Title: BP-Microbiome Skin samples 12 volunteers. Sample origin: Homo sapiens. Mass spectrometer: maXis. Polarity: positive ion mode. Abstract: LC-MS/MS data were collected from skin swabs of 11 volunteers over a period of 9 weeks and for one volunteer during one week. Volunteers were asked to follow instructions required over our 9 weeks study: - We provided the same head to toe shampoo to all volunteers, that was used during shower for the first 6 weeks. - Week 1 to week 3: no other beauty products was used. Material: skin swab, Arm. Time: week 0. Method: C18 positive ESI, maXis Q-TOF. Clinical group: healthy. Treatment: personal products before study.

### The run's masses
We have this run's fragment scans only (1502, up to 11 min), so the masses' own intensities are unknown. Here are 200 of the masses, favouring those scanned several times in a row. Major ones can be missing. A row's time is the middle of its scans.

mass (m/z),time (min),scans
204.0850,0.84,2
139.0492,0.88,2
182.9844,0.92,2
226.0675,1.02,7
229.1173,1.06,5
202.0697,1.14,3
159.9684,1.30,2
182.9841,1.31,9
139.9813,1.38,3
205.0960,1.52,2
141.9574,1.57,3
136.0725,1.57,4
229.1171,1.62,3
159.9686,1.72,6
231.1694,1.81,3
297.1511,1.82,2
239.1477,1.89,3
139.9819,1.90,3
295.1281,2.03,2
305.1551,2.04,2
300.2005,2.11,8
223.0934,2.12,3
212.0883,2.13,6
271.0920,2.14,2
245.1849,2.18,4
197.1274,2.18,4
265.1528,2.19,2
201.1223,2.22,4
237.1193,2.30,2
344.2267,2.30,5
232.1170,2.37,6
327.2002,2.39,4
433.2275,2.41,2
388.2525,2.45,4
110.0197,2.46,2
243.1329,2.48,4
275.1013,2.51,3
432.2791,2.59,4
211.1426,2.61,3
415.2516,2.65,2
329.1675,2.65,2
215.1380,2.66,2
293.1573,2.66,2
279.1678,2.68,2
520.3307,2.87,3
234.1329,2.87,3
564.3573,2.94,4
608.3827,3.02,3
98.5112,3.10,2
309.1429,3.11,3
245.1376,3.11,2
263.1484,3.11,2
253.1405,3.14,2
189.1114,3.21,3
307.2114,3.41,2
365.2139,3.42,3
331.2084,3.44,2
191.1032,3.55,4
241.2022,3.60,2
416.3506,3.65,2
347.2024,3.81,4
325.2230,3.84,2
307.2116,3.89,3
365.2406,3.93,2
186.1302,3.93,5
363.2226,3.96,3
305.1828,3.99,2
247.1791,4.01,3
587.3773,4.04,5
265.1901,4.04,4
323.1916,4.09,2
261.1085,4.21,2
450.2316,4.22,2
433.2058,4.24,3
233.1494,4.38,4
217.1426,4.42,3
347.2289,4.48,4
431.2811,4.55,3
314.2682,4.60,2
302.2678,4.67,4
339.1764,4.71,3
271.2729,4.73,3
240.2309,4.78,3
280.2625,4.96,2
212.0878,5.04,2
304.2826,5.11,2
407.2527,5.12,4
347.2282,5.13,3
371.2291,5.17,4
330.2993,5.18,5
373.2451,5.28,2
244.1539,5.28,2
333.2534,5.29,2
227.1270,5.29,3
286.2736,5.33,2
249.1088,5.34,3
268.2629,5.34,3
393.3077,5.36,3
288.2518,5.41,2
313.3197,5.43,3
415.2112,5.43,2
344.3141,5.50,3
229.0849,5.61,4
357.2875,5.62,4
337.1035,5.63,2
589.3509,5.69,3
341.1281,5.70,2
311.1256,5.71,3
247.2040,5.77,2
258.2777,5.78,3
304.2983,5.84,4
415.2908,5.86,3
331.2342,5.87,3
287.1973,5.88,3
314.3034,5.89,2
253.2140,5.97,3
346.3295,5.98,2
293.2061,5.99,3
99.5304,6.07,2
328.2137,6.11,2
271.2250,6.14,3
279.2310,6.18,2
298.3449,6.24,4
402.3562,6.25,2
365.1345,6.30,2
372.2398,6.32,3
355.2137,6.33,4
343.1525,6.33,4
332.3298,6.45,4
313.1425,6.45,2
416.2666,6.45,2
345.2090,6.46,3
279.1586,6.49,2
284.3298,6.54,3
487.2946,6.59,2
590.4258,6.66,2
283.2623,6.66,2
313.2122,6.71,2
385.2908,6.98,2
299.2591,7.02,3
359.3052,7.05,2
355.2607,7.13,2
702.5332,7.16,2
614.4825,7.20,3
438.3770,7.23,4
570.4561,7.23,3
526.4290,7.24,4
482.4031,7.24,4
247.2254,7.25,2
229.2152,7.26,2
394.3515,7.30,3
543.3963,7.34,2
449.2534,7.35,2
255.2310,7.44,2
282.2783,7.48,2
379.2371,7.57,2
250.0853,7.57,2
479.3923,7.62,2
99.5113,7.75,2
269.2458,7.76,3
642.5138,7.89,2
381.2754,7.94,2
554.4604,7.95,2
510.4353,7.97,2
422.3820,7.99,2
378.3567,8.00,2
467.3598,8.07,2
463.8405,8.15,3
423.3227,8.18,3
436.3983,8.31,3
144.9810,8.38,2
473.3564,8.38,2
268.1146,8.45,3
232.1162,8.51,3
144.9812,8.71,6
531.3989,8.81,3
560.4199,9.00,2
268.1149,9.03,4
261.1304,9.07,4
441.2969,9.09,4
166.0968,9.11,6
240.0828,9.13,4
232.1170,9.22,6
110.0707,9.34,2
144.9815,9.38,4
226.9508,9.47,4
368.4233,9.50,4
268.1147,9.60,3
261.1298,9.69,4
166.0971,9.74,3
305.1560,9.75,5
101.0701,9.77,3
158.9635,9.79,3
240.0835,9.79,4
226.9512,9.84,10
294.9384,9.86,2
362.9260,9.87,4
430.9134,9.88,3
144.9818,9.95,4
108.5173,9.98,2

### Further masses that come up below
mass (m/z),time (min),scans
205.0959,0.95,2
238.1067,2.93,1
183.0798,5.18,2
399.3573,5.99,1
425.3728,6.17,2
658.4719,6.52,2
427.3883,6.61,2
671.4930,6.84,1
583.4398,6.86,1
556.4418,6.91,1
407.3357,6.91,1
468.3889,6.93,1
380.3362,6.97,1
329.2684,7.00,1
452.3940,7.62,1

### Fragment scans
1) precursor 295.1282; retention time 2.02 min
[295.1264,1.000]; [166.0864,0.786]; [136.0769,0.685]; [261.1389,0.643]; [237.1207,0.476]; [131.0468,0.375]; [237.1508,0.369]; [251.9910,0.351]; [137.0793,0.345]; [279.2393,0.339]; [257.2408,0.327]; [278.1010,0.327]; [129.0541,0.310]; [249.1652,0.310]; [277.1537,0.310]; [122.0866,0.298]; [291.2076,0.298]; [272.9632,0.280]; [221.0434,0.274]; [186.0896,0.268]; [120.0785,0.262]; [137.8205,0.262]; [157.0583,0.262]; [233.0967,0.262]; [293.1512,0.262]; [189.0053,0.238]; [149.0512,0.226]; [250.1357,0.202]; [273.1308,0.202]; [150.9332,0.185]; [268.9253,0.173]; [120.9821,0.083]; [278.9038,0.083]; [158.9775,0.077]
Tentatively Glutamylphenylalanine, NC(CCC(=O)NC(Cc1ccccc1)C(=O)O)C(=O)O (C14H18N2O5, [M+H]+). Some main peaks are unassigned, so the spectrum may be mixed.

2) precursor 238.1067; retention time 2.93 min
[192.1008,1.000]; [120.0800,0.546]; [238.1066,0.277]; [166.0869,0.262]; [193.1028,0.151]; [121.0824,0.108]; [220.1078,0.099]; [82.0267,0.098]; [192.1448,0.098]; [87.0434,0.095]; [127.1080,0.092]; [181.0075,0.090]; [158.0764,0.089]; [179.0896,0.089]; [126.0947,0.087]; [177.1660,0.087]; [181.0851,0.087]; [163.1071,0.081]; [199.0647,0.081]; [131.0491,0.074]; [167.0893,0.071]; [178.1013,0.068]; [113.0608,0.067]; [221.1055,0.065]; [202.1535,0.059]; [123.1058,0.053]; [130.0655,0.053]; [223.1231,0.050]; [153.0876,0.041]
Likely N-lactoyl-phenylalanine, CC(O)C(=O)NC(Cc1ccccc1)C(=O)O or a close isomer (C12H15NO4, [M+H]+). Class: Carboxylic acids and derivatives.
Possible structures for C12H15NO4 [M+H]+ (probability): N-lactoyl-phenylalanine, CC(O)C(=O)NC(Cc1ccccc1)C(=O)O 43%; 2-[(2-methoxyacetyl)amino]-3-phenylpropanoic acid, COCC(=O)NC(Cc1ccccc1)C(=O)O 4%; none of these 53%
Annotated peaks: 238.1066 C12H16NO4+ (precursor); 192.1008 C11H14NO2+ loss of CH2O2; 181.0851 C10H13O3+ loss of C2H3NO; 166.0869 C9H12NO2+ loss of C3H4O2; 131.0491 C9H7O+; 130.0655 C9H8N+; 120.0800 C8H10N+; 113.0608 C6H9O2+; 87.0434 C4H7O2+

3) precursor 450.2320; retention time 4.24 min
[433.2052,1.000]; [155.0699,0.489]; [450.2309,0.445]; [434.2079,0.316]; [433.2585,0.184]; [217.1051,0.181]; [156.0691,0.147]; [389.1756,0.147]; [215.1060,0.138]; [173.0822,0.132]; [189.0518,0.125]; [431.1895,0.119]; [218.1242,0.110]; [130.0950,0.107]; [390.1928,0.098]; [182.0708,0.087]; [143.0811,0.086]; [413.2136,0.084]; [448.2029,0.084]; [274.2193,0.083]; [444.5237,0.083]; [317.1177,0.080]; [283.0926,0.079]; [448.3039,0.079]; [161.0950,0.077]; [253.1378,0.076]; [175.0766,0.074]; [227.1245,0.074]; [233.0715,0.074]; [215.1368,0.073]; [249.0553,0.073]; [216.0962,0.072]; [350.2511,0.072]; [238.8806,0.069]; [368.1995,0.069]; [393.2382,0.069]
Tentatively 1,4,7,14,17,20-hexaoxacyclohexacosane-8,13,21,26-tetrone, O=C1CCCCC(=O)OCCOCCOC(=O)CCCCC(=O)OCCOCCO1 (C20H32O10, [M+NH4]+). This scan alone may not settle the call.
Possible structures for C20H32O10 [M+NH4]+ (probability): 1,4,7,14,17,20-hexaoxacyclohexacosane-8,13,21,26-tetrone, O=C1CCCCC(=O)OCCOCCOC(=O)CCCCC(=O)OCCOCCO1 68%; none of these 32%
Annotated peaks: 450.2309 C20H36NO10+ (precursor); 433.2052 C20H33O10+ loss of NH3; 350.2511 C17H36NO6+ loss of C3O4; 217.1051 C10H17O5+; 215.1060 C14H15O2+; 175.0766 C11H11O2+; 173.0822 C8H13O4+; 161.0950 C11H13O+; 155.0699 C8H11O3+

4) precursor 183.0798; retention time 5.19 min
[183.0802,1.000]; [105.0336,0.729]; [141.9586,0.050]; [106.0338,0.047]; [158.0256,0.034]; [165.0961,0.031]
[M+H]+ of C13H10O, probably Benzophenone, O=C(c1ccccc1)c1ccccc1. This scan alone may not settle the call.
Possible structures for C13H10O [M+H]+ (probability): Benzophenone, O=C(c1ccccc1)c1ccccc1 87%; none of these 13%
Annotated peaks: 183.0802 C13H11O+ (precursor); 105.0336 C7H5O+ benzoyl

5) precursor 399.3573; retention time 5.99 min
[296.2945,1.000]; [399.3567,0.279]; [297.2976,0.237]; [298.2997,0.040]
Likely pendecamaine, CCCCCCCCCCCCCCCC(=O)NCCC[N+](C)(C)CC(=O)[O-] or a close isomer (C23H46N2O3, [M+H]+). Class: Carboxylic acids and derivatives.
Annotated peaks: 399.3567 C23H47N2O3+ (precursor); 296.2945 C19H38NO+

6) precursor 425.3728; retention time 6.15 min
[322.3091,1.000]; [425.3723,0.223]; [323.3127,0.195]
Tentatively CCCCCCCCC=CCCCCCCCC(=O)NCCC[N+](C)(C)CC(=O)[O-] or a related isomer (C25H48N2O3, [M+H]+).
Annotated peaks: 425.3723 C25H49N2O3+ (precursor); 322.3091 C21H40NO+

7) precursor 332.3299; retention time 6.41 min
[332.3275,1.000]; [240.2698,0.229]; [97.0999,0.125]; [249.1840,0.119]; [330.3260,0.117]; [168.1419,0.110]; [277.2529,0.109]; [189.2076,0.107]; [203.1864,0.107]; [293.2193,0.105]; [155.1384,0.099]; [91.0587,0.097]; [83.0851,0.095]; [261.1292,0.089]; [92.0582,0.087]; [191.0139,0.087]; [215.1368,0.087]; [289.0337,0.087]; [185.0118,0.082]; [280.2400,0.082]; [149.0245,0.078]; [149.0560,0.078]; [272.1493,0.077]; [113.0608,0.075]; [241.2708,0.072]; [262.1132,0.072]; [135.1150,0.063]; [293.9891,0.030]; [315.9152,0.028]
Likely Benzyl-dimethyl-tetradecylammonium, CCCCCCCCCCCCCC[N+](C)(C)Cc1ccccc1 or a close isomer (C23H42N, [M]+).

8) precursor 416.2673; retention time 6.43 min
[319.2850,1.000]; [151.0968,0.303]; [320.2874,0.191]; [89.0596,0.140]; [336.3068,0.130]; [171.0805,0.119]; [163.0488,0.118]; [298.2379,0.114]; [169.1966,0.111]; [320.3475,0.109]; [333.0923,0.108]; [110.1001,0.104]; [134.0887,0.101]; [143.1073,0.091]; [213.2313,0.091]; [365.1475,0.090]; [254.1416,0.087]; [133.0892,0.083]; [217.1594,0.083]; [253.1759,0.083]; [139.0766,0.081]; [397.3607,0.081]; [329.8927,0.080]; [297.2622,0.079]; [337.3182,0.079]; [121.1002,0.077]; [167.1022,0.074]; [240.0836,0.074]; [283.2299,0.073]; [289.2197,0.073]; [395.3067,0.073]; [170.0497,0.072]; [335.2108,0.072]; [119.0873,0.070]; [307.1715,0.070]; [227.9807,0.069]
Tentatively 2-[2-(2-dodecoxyethoxy)ethoxy]ethyl hydrogen sulfate, CCCCCCCCCCCCOCCOCCOCCOS(=O)(=O)O or a related isomer (C18H38O7S, [M+NH4]+). This scan alone may not settle the call.
Annotated peaks: 319.2850 C18H39O4+ loss of H3NO3S; 298.2379 C17H32NO3+; 289.2197 C16H33O2S+; 254.1416 C10H24NO4S+; 217.1594 C15H21O+; 171.0805 C12H11O+; 151.0968 C6H15O4+; 143.1073 C8H15O2+; 139.0766 C8H11O2+; 121.1002 C9H13+; 119.0873 C6H15S+; 89.0596 C4H9O2+

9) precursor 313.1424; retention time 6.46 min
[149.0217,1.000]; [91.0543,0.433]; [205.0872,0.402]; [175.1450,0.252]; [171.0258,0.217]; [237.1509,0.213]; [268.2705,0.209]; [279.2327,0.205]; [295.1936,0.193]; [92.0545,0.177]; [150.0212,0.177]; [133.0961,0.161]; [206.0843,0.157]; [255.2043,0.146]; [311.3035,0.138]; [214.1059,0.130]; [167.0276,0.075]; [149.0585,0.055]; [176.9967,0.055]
Tentatively Benzyl butyl phthalate, CCCCOC(=O)c1ccccc1C(=O)OCc1ccccc1 or a related isomer (C19H20O4, [M+H]+).

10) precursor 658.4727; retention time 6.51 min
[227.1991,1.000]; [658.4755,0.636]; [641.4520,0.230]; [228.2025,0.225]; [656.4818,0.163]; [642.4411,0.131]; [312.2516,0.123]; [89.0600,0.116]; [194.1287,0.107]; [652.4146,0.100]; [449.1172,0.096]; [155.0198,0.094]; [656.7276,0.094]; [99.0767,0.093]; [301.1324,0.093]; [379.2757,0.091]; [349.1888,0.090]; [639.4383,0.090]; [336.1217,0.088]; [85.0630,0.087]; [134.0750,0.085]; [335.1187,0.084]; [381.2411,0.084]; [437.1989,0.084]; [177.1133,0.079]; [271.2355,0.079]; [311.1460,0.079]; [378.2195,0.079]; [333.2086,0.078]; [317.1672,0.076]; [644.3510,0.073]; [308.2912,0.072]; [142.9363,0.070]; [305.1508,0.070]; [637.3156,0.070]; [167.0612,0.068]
Tentatively CCCCCCCCCCCC(=O)OCCOCCOCCOCCOCCOCCOCCOCCOCCOCCO or a related isomer (C32H64O12, [M+NH4]+). This scan alone may not settle the call.
Annotated peaks: 658.4755 C32H68NO12+ (precursor); 642.4411 C31H64NO12+ loss of CH4; 641.4520 C32H65O12+ loss of NH3; 335.1187 C10H23O12+; 312.2516 C18H34NO3+; 311.1460 C16H23O6+; 305.1508 C21H21O2+; 227.1991 C14H27O2+; 177.1133 C8H17O4+; 89.0600 C4H9O2+

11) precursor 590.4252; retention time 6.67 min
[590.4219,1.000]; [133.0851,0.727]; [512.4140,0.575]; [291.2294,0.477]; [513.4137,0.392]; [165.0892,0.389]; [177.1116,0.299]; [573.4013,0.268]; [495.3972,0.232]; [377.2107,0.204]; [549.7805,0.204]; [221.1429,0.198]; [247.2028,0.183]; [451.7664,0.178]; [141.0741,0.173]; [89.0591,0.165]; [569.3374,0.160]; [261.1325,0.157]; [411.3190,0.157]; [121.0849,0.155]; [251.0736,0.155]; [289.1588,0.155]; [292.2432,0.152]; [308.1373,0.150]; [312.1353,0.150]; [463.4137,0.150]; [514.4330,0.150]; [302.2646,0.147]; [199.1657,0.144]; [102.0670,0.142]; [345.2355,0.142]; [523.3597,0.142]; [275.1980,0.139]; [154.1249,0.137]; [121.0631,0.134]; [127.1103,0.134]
Tentatively CCCCCCCCCc1ccc(OCCOCCOCCOCCOCCOCCOCCOCCO)cc1 (C31H56O9, [M+NH4]+).

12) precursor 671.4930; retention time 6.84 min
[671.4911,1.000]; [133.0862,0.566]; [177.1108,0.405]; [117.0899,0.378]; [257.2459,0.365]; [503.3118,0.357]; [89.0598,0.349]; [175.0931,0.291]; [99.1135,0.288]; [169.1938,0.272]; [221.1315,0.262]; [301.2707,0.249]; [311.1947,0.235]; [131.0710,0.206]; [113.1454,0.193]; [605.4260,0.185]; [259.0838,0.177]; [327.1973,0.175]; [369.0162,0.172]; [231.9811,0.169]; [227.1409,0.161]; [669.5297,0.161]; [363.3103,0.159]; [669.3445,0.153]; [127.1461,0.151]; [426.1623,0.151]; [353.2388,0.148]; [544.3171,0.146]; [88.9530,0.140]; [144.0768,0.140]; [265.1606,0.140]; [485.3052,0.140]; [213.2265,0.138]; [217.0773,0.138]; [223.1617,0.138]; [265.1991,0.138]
Tentatively CCCCCCCCCCCCOCCOCCOCCOCCOCCOCCOCCOCCOCCOCCOCCO or a related isomer (C34H70O12, [M+H]+).

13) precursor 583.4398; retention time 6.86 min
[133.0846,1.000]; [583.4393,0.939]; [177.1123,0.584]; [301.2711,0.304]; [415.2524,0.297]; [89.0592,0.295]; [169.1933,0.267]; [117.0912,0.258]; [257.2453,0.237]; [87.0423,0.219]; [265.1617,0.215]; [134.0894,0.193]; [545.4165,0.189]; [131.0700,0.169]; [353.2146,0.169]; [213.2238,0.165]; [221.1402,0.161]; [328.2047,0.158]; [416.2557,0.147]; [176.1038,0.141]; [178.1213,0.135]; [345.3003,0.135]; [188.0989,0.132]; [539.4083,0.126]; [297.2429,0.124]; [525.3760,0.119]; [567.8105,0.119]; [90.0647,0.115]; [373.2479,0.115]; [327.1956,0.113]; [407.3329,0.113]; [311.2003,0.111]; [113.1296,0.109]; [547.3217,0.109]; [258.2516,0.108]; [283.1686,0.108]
Tentatively Polidocanol, CCCCCCCCCCCCOCCOCCOCCOCCOCCOCCOCCOCCOCCO or a related isomer (C30H62O10, [M+H]+). Class: Organooxygen compounds.
Annotated peaks: 583.4393 C30H63O10+ (precursor); 415.2524 C18H39O10+; 407.3329 C22H47O6+; 353.2146 C16H33O8+; 345.3003 C20H41O4+; 311.2003 C21H27O2+; 301.2711 C18H37O3+; 297.2429 C18H33O3+; 283.1686 C19H23O2+; 257.2453 C16H33O2+; 221.1402 C10H21O5+; 177.1123 C8H17O4+; 169.1933 C12H25+; 133.0846 C6H13O3+; 131.0700 C6H11O3+; 117.0912 C6H13O2+; 89.0592 C4H9O2+

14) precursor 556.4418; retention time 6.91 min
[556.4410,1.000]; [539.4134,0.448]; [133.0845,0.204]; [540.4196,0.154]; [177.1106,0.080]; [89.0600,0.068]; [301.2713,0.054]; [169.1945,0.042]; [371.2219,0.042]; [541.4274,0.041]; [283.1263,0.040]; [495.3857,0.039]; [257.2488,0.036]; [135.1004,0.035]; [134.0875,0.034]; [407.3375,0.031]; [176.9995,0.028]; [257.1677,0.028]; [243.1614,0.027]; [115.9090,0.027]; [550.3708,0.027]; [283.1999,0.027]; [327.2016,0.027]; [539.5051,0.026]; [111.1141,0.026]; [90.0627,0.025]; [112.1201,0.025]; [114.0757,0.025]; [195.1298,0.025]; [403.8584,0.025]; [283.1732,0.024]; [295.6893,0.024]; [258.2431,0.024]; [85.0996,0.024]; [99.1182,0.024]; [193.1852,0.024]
Tentatively Octaethylene glycol monododecyl ether, CCCCCCCCCCCCOCCOCCOCCOCCOCCOCCOCCOCCO or a related isomer (C28H58O9, [M+NH4]+).
Annotated peaks: 556.4410 C28H62NO9+ (precursor); 539.4134 C28H59O9+ loss of NH3; 495.3857 C26H55O8+ loss of C2H7NO; 407.3375 C22H47O6+; 327.2016 C14H31O8+; 301.2713 C18H37O3+; 283.1732 C12H27O7+; 258.2431 C15H32NO2+; 257.2488 C16H33O2+; 177.1106 C8H17O4+; 169.1945 C12H25+; 135.1004 C6H15O3+; 133.0845 C6H13O3+; 89.0600 C4H9O2+; 85.0996 C6H13+

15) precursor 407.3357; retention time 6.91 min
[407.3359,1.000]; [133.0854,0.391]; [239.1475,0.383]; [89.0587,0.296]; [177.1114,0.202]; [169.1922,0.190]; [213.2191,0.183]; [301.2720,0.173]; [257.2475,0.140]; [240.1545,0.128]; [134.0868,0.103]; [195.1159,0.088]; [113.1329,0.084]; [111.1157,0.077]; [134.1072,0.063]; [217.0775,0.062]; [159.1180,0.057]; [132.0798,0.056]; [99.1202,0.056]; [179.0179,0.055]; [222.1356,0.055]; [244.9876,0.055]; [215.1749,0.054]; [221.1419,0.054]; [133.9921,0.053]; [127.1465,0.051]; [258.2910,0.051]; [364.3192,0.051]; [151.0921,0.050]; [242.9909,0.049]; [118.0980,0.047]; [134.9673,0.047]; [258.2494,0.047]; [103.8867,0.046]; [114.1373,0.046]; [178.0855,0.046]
Tentatively Laureth-5, CCCCCCCCCCCCOCCOCCOCCOCCOCCO or a related isomer (C22H46O6, [M+H]+).
Annotated peaks: 407.3359 C22H47O6+ (precursor); 301.2720 C18H37O3+; 257.2475 C16H33O2+; 239.1475 C10H23O6+; 213.2191 C14H29O+; 159.1180 C12H15+; 127.1465 C9H19+; 113.1329 C8H17+; 111.1157 C8H15+

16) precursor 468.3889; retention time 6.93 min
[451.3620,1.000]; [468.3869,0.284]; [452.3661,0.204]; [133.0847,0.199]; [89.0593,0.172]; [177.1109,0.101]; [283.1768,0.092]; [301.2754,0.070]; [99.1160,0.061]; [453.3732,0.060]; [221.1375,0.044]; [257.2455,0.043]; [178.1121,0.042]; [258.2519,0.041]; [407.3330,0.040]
Tentatively Hexaethylene glycol monododecyl ether, CCCCCCCCCCCCOCCOCCOCCOCCOCCOCCO or a related isomer (C24H50O7, [M+NH4]+).
Annotated peaks: 468.3869 C24H54NO7+ (precursor); 451.3620 C24H51O7+ loss of NH3; 407.3330 C22H47O6+ loss of C2H7NO; 283.1768 C12H27O7+; 257.2455 C16H33O2+; 99.1160 C7H15+

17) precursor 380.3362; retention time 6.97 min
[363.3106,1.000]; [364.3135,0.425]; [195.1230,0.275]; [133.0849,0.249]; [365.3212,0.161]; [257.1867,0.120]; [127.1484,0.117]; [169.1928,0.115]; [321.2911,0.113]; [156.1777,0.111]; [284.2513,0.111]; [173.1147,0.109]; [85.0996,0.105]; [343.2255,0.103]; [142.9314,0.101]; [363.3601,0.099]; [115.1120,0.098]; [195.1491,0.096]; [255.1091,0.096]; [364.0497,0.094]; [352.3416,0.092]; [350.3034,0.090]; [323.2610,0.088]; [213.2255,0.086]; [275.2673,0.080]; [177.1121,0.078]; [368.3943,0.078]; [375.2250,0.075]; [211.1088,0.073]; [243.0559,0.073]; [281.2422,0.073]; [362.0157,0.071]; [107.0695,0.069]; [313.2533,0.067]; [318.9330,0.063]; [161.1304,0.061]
Likely 3,6,9,12-Tetraoxatetracosan-1-ol, CCCCCCCCCCCCOCCOCCOCCOCCO or a close isomer (C20H42O5, [M+NH4]+).
Annotated peaks: 363.3106 C20H43O5+ loss of NH3; 195.1230 C8H19O5+; 127.1484 C9H19+; 115.1120 C7H15O+; 107.0695 C4H11O3+

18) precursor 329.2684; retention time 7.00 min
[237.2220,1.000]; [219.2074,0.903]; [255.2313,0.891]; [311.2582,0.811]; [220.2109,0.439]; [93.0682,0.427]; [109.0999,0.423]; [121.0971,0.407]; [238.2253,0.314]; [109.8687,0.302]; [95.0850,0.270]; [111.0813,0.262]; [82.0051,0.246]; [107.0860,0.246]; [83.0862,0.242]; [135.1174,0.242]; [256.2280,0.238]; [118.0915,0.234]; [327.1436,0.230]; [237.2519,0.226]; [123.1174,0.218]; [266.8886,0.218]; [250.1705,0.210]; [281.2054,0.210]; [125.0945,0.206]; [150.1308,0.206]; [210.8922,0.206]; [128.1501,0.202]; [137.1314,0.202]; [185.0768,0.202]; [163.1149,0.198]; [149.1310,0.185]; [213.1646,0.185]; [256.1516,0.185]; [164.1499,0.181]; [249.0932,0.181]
Likely the lipid MG 16:1 (C19H36O4, [M+H]+).

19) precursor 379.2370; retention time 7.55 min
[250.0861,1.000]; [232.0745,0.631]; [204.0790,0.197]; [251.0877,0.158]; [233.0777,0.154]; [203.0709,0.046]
Tentatively Octocrylene, CCCCC(CC)COC(=O)C(C#N)=C(c1ccccc1)c1ccccc1 (C24H27NO2, [M+NH4]+). Class: Benzene and substituted derivatives.
Possible structures for C24H27NO2 [M+NH4]+ (probability): Octocrylene, CCCCC(CC)COC(=O)C(C#N)=C(c1ccccc1)c1ccccc1 55%; none of these 45%
Annotated peaks: 250.0861 C16H12NO2+; 204.0790 C15H10N+

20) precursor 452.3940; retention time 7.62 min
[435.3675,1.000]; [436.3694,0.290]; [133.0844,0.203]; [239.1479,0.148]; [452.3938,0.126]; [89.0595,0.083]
Tentatively CCCCCCCCCCCCCCOCCOCCOCCOCCOCCO or a related isomer (C24H50O6, [M+NH4]+).
Annotated peaks: 452.3938 C24H54NO6+ (precursor); 435.3675 C24H51O6+ loss of NH3; 239.1479 C10H23O6+

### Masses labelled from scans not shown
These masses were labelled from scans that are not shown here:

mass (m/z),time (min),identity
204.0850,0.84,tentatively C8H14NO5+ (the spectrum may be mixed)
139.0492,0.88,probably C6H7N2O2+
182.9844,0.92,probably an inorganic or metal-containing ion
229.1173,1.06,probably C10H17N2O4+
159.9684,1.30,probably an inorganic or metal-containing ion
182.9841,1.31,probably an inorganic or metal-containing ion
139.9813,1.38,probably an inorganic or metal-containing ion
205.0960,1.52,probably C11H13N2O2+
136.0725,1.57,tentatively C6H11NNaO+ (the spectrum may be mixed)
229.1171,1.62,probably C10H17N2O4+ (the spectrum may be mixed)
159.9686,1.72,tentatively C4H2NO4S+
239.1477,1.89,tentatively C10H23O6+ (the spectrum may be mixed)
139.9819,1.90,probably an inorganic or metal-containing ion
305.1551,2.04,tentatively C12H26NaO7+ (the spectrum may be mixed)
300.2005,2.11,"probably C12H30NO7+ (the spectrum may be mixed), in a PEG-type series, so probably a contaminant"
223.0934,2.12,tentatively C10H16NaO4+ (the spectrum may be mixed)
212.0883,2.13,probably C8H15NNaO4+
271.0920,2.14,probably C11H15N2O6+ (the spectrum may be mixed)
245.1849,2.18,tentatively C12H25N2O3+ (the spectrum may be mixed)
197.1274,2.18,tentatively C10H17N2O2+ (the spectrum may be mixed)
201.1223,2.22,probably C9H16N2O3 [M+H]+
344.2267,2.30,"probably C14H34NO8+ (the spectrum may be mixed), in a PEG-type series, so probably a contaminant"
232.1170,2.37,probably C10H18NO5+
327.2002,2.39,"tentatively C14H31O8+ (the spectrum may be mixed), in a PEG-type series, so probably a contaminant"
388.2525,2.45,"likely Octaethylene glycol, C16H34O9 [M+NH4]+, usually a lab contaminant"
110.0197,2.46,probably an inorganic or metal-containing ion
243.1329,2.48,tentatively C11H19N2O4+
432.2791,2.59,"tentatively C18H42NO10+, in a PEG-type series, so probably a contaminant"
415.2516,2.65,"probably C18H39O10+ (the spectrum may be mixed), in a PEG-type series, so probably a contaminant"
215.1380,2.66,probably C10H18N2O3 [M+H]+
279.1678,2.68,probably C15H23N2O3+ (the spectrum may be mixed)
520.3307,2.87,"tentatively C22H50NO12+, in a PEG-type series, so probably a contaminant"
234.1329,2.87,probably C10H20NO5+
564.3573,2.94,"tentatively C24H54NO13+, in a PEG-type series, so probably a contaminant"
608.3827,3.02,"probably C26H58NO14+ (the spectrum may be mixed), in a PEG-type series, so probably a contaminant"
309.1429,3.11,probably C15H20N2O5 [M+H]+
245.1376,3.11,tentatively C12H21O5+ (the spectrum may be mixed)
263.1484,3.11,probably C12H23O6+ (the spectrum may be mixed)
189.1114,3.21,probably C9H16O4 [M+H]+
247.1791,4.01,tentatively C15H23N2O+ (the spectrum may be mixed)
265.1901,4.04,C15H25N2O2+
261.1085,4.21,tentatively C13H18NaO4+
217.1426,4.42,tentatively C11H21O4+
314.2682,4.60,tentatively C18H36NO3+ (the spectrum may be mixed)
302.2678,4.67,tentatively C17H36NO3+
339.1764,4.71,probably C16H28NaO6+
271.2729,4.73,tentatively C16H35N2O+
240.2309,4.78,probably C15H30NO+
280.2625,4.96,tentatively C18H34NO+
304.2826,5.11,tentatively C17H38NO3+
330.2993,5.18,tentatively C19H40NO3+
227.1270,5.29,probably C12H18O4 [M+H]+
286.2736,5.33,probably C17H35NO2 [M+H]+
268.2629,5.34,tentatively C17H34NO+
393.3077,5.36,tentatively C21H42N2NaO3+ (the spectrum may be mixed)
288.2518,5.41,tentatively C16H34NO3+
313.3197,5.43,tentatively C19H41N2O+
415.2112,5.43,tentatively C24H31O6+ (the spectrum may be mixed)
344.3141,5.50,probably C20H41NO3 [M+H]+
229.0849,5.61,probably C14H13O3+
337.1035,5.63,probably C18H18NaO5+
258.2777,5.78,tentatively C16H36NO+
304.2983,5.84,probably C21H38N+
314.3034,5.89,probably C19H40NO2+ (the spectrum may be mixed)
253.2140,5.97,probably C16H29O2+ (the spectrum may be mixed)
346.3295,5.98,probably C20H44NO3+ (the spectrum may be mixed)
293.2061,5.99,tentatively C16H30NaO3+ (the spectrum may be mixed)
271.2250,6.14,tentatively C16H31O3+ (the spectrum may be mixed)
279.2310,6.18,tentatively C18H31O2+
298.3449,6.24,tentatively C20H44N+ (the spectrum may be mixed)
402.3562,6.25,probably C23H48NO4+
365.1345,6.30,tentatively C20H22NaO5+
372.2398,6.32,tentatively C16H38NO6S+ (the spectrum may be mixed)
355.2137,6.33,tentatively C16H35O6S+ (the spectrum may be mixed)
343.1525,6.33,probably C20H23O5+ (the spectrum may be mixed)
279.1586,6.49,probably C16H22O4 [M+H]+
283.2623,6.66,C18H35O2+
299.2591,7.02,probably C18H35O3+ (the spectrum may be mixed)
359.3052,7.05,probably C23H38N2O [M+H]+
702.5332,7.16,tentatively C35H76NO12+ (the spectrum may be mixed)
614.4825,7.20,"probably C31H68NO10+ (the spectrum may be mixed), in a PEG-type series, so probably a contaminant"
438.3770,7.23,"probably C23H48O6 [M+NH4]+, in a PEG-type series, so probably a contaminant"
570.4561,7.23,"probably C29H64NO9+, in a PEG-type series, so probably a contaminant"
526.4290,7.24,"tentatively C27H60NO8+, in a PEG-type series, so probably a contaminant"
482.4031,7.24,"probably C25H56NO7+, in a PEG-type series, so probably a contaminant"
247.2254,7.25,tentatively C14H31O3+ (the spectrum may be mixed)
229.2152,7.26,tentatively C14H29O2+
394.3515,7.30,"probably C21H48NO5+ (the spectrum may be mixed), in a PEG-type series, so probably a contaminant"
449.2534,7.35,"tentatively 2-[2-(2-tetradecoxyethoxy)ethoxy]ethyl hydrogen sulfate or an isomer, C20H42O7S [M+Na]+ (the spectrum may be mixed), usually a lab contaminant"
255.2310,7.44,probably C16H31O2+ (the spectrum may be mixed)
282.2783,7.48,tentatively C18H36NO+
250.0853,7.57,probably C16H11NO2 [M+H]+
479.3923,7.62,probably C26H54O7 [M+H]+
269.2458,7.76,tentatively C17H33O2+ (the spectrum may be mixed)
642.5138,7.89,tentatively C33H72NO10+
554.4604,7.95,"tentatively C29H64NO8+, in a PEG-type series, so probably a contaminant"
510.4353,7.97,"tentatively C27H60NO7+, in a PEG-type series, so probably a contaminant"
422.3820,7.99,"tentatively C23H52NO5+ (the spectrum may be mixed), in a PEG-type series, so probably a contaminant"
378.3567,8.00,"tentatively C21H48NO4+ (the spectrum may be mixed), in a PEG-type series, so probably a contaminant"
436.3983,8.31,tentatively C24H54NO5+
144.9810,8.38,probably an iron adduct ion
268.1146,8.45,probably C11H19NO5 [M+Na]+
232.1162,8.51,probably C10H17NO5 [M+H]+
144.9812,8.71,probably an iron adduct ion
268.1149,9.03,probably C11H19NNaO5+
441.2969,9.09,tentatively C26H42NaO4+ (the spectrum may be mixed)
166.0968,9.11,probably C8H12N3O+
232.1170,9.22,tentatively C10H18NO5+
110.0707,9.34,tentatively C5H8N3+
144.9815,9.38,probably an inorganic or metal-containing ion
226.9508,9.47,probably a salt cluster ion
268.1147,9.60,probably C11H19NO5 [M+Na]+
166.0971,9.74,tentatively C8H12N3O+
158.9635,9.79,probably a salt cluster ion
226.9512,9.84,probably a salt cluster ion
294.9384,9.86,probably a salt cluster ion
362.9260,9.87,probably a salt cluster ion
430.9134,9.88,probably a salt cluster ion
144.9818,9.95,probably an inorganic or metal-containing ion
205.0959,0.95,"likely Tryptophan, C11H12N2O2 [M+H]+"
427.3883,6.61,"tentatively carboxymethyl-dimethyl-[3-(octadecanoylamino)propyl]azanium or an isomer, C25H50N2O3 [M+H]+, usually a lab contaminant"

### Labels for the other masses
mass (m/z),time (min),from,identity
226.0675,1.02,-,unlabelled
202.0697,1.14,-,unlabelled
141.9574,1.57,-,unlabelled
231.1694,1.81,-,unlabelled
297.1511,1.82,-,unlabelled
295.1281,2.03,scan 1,"tentatively Glutamylphenylalanine, C14H18N2O5 [M+H]+ (the spectrum may be mixed)"
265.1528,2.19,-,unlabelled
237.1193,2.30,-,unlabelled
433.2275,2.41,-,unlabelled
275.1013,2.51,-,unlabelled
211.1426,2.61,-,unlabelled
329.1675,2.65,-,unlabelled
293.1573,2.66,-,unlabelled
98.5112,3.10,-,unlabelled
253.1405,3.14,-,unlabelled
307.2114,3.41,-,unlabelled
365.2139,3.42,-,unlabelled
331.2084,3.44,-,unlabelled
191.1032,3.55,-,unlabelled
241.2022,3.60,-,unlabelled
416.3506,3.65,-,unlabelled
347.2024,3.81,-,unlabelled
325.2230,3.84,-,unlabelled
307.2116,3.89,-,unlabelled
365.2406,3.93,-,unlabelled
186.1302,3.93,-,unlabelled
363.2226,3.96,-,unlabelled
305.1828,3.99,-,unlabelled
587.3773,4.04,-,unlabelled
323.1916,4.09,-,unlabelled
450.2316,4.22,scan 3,"tentatively 1,4,7,14,17,20-hexaoxacyclohexacosane-8,13,21,26-tetrone, C20H32O10 [M+NH4]+, usually a lab contaminant"
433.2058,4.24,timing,"probably [M+H]+ of the molecule that gives 450.2316 (C20H32O10), usually a lab contaminant"
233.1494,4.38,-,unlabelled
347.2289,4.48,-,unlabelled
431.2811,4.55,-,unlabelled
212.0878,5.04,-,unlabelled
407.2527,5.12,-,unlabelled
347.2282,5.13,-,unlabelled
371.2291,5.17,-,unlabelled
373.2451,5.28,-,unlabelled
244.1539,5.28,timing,probably [M+NH4]+ of the molecule that gives 227.1270 (C12H18O4)
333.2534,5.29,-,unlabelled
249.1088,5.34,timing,probably [M+Na]+ of the molecule that gives 227.1270 (C12H18O4)
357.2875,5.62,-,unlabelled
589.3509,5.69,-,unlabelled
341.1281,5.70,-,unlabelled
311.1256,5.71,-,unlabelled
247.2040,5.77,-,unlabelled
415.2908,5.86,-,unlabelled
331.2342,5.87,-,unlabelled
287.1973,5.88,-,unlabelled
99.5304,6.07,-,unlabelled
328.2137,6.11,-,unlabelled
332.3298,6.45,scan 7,"likely Benzyl-dimethyl-tetradecylammonium or an isomer, C23H42N [M]+, usually a lab contaminant"
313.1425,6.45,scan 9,"tentatively Benzyl butyl phthalate or an isomer, C19H20O4 [M+H]+, usually a lab contaminant"
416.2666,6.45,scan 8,"tentatively 2-[2-(2-dodecoxyethoxy)ethoxy]ethyl hydrogen sulfate or an isomer, C18H38O7S [M+NH4]+, usually a lab contaminant"
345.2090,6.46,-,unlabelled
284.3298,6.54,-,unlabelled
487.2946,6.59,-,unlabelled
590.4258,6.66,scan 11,"tentatively CCCCCCCCCc1ccc(OCCOCCOCCOCCOCCOCCOCCOCCO)cc1, C31H56O9 [M+NH4]+, usually a lab contaminant"
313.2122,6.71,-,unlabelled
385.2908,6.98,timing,"probably [M+Na]+ of the molecule that gives 380.3362 (likely 3,6,9,12-Tetraoxatetracosan-1-ol or an isomer), usually a lab contaminant"
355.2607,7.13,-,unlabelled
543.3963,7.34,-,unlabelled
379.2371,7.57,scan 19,"tentatively Octocrylene, C24H27NO2 [M+NH4]+, usually a lab contaminant"
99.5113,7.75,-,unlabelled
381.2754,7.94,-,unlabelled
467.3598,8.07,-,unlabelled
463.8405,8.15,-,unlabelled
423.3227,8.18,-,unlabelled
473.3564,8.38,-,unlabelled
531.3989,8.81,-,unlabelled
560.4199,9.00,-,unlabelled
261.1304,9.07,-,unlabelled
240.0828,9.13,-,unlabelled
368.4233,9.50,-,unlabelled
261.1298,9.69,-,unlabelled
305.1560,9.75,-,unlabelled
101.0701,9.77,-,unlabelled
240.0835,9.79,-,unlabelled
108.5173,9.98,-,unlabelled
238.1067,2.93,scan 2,"likely N-lactoyl-phenylalanine or an isomer, C12H15NO4 [M+H]+"
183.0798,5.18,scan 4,"likely Benzophenone, C13H10O [M+H]+, usually a lab contaminant"
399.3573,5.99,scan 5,"likely pendecamaine or an isomer, C23H46N2O3 [M+H]+, usually a lab contaminant"
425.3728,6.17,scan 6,"tentatively CCCCCCCCC=CCCCCCCCC(=O)NCCC[N+](C)(C)CC(=O)[O-] or an isomer, C25H48N2O3 [M+H]+, usually a lab contaminant"
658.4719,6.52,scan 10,"tentatively CCCCCCCCCCCC(=O)OCCOCCOCCOCCOCCOCCOCCOCCOCCOCCO or an isomer, C32H64O12 [M+NH4]+, usually a lab contaminant"
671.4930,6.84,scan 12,"tentatively CCCCCCCCCCCCOCCOCCOCCOCCOCCOCCOCCOCCOCCOCCOCCO or an isomer, C34H70O12 [M+H]+, usually a lab contaminant"
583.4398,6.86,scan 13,"tentatively Polidocanol or an isomer, C30H62O10 [M+H]+, usually a lab contaminant"
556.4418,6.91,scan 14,"tentatively Octaethylene glycol monododecyl ether or an isomer, C28H58O9 [M+NH4]+, usually a lab contaminant"
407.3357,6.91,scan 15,"tentatively Laureth-5 or an isomer, C22H46O6 [M+H]+, usually a lab contaminant"
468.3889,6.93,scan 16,"tentatively Hexaethylene glycol monododecyl ether or an isomer, C24H50O7 [M+NH4]+, usually a lab contaminant"
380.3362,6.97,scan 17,"likely 3,6,9,12-Tetraoxatetracosan-1-ol or an isomer, C20H42O5 [M+NH4]+, usually a lab contaminant"
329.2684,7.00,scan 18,"likely MG 16:1, C19H36O4 [M+H]+"
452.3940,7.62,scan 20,"tentatively CCCCCCCCCCCCCCOCCOCCOCCOCCOCCO or an isomer, C24H50O6 [M+NH4]+, usually a lab contaminant"

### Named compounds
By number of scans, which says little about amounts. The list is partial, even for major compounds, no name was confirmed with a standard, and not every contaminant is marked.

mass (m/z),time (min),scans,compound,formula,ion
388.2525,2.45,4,"likely Octaethylene glycol, usually a lab contaminant",C16H34O9,[M+NH4]+
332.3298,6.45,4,"likely Benzyl-dimethyl-tetradecylammonium or an isomer, usually a lab contaminant",C23H42N,[M]+
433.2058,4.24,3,"tentatively 1,4,7,14,17,20-hexaoxacyclohexacosane-8,13,21,26-tetrone, usually a lab contaminant",C20H32O10,probably [M+H]+
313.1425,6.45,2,"tentatively Benzyl butyl phthalate or an isomer, usually a lab contaminant",C19H20O4,[M+H]+
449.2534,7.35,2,"tentatively 2-[2-(2-tetradecoxyethoxy)ethoxy]ethyl hydrogen sulfate or an isomer (the spectrum may be mixed), usually a lab contaminant",C20H42O7S,[M+Na]+
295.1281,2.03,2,tentatively Glutamylphenylalanine (the spectrum may be mixed),C14H18N2O5,[M+H]+
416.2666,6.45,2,"tentatively 2-[2-(2-dodecoxyethoxy)ethoxy]ethyl hydrogen sulfate or an isomer, usually a lab contaminant",C18H38O7S,[M+NH4]+
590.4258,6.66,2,"tentatively CCCCCCCCCc1ccc(OCCOCCOCCOCCOCCOCCOCCOCCO)cc1, usually a lab contaminant",C31H56O9,[M+NH4]+
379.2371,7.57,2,"tentatively Octocrylene, usually a lab contaminant",C24H27NO2,[M+NH4]+
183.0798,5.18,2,"likely Benzophenone, usually a lab contaminant",C13H10O,[M+H]+
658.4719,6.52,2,"tentatively CCCCCCCCCCCC(=O)OCCOCCOCCOCCOCCOCCOCCOCCOCCOCCO or an isomer, usually a lab contaminant",C32H64O12,[M+NH4]+
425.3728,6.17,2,"tentatively CCCCCCCCC=CCCCCCCCC(=O)NCCC[N+](C)(C)CC(=O)[O-] or an isomer, usually a lab contaminant",C25H48N2O3,[M+H]+
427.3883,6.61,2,"tentatively carboxymethyl-dimethyl-[3-(octadecanoylamino)propyl]azanium or an isomer, usually a lab contaminant",C25H50N2O3,[M+H]+
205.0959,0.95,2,likely Tryptophan,C11H12N2O2,[M+H]+
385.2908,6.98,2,"likely 3,6,9,12-Tetraoxatetracosan-1-ol or an isomer, usually a lab contaminant",C20H42O5,probably [M+Na]+
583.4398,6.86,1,"tentatively Polidocanol or an isomer, usually a lab contaminant",C30H62O10,[M+H]+
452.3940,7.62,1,"tentatively CCCCCCCCCCCCCCOCCOCCOCCOCCOCCO or an isomer, usually a lab contaminant",C24H50O6,[M+NH4]+
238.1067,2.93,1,likely N-lactoyl-phenylalanine or an isomer,C12H15NO4,[M+H]+
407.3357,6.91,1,"tentatively Laureth-5 or an isomer, usually a lab contaminant",C22H46O6,[M+H]+
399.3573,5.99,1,"likely pendecamaine or an isomer, usually a lab contaminant",C23H46N2O3,[M+H]+
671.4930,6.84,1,"tentatively CCCCCCCCCCCCOCCOCCOCCOCCOCCOCCOCCOCCOCCOCCOCCO or an isomer, usually a lab contaminant",C34H70O12,[M+H]+
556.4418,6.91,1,"tentatively Octaethylene glycol monododecyl ether or an isomer, usually a lab contaminant",C28H58O9,[M+NH4]+
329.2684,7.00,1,likely MG 16:1,C19H36O4,[M+H]+
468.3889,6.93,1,"tentatively Hexaethylene glycol monododecyl ether or an isomer, usually a lab contaminant",C24H50O7,[M+NH4]+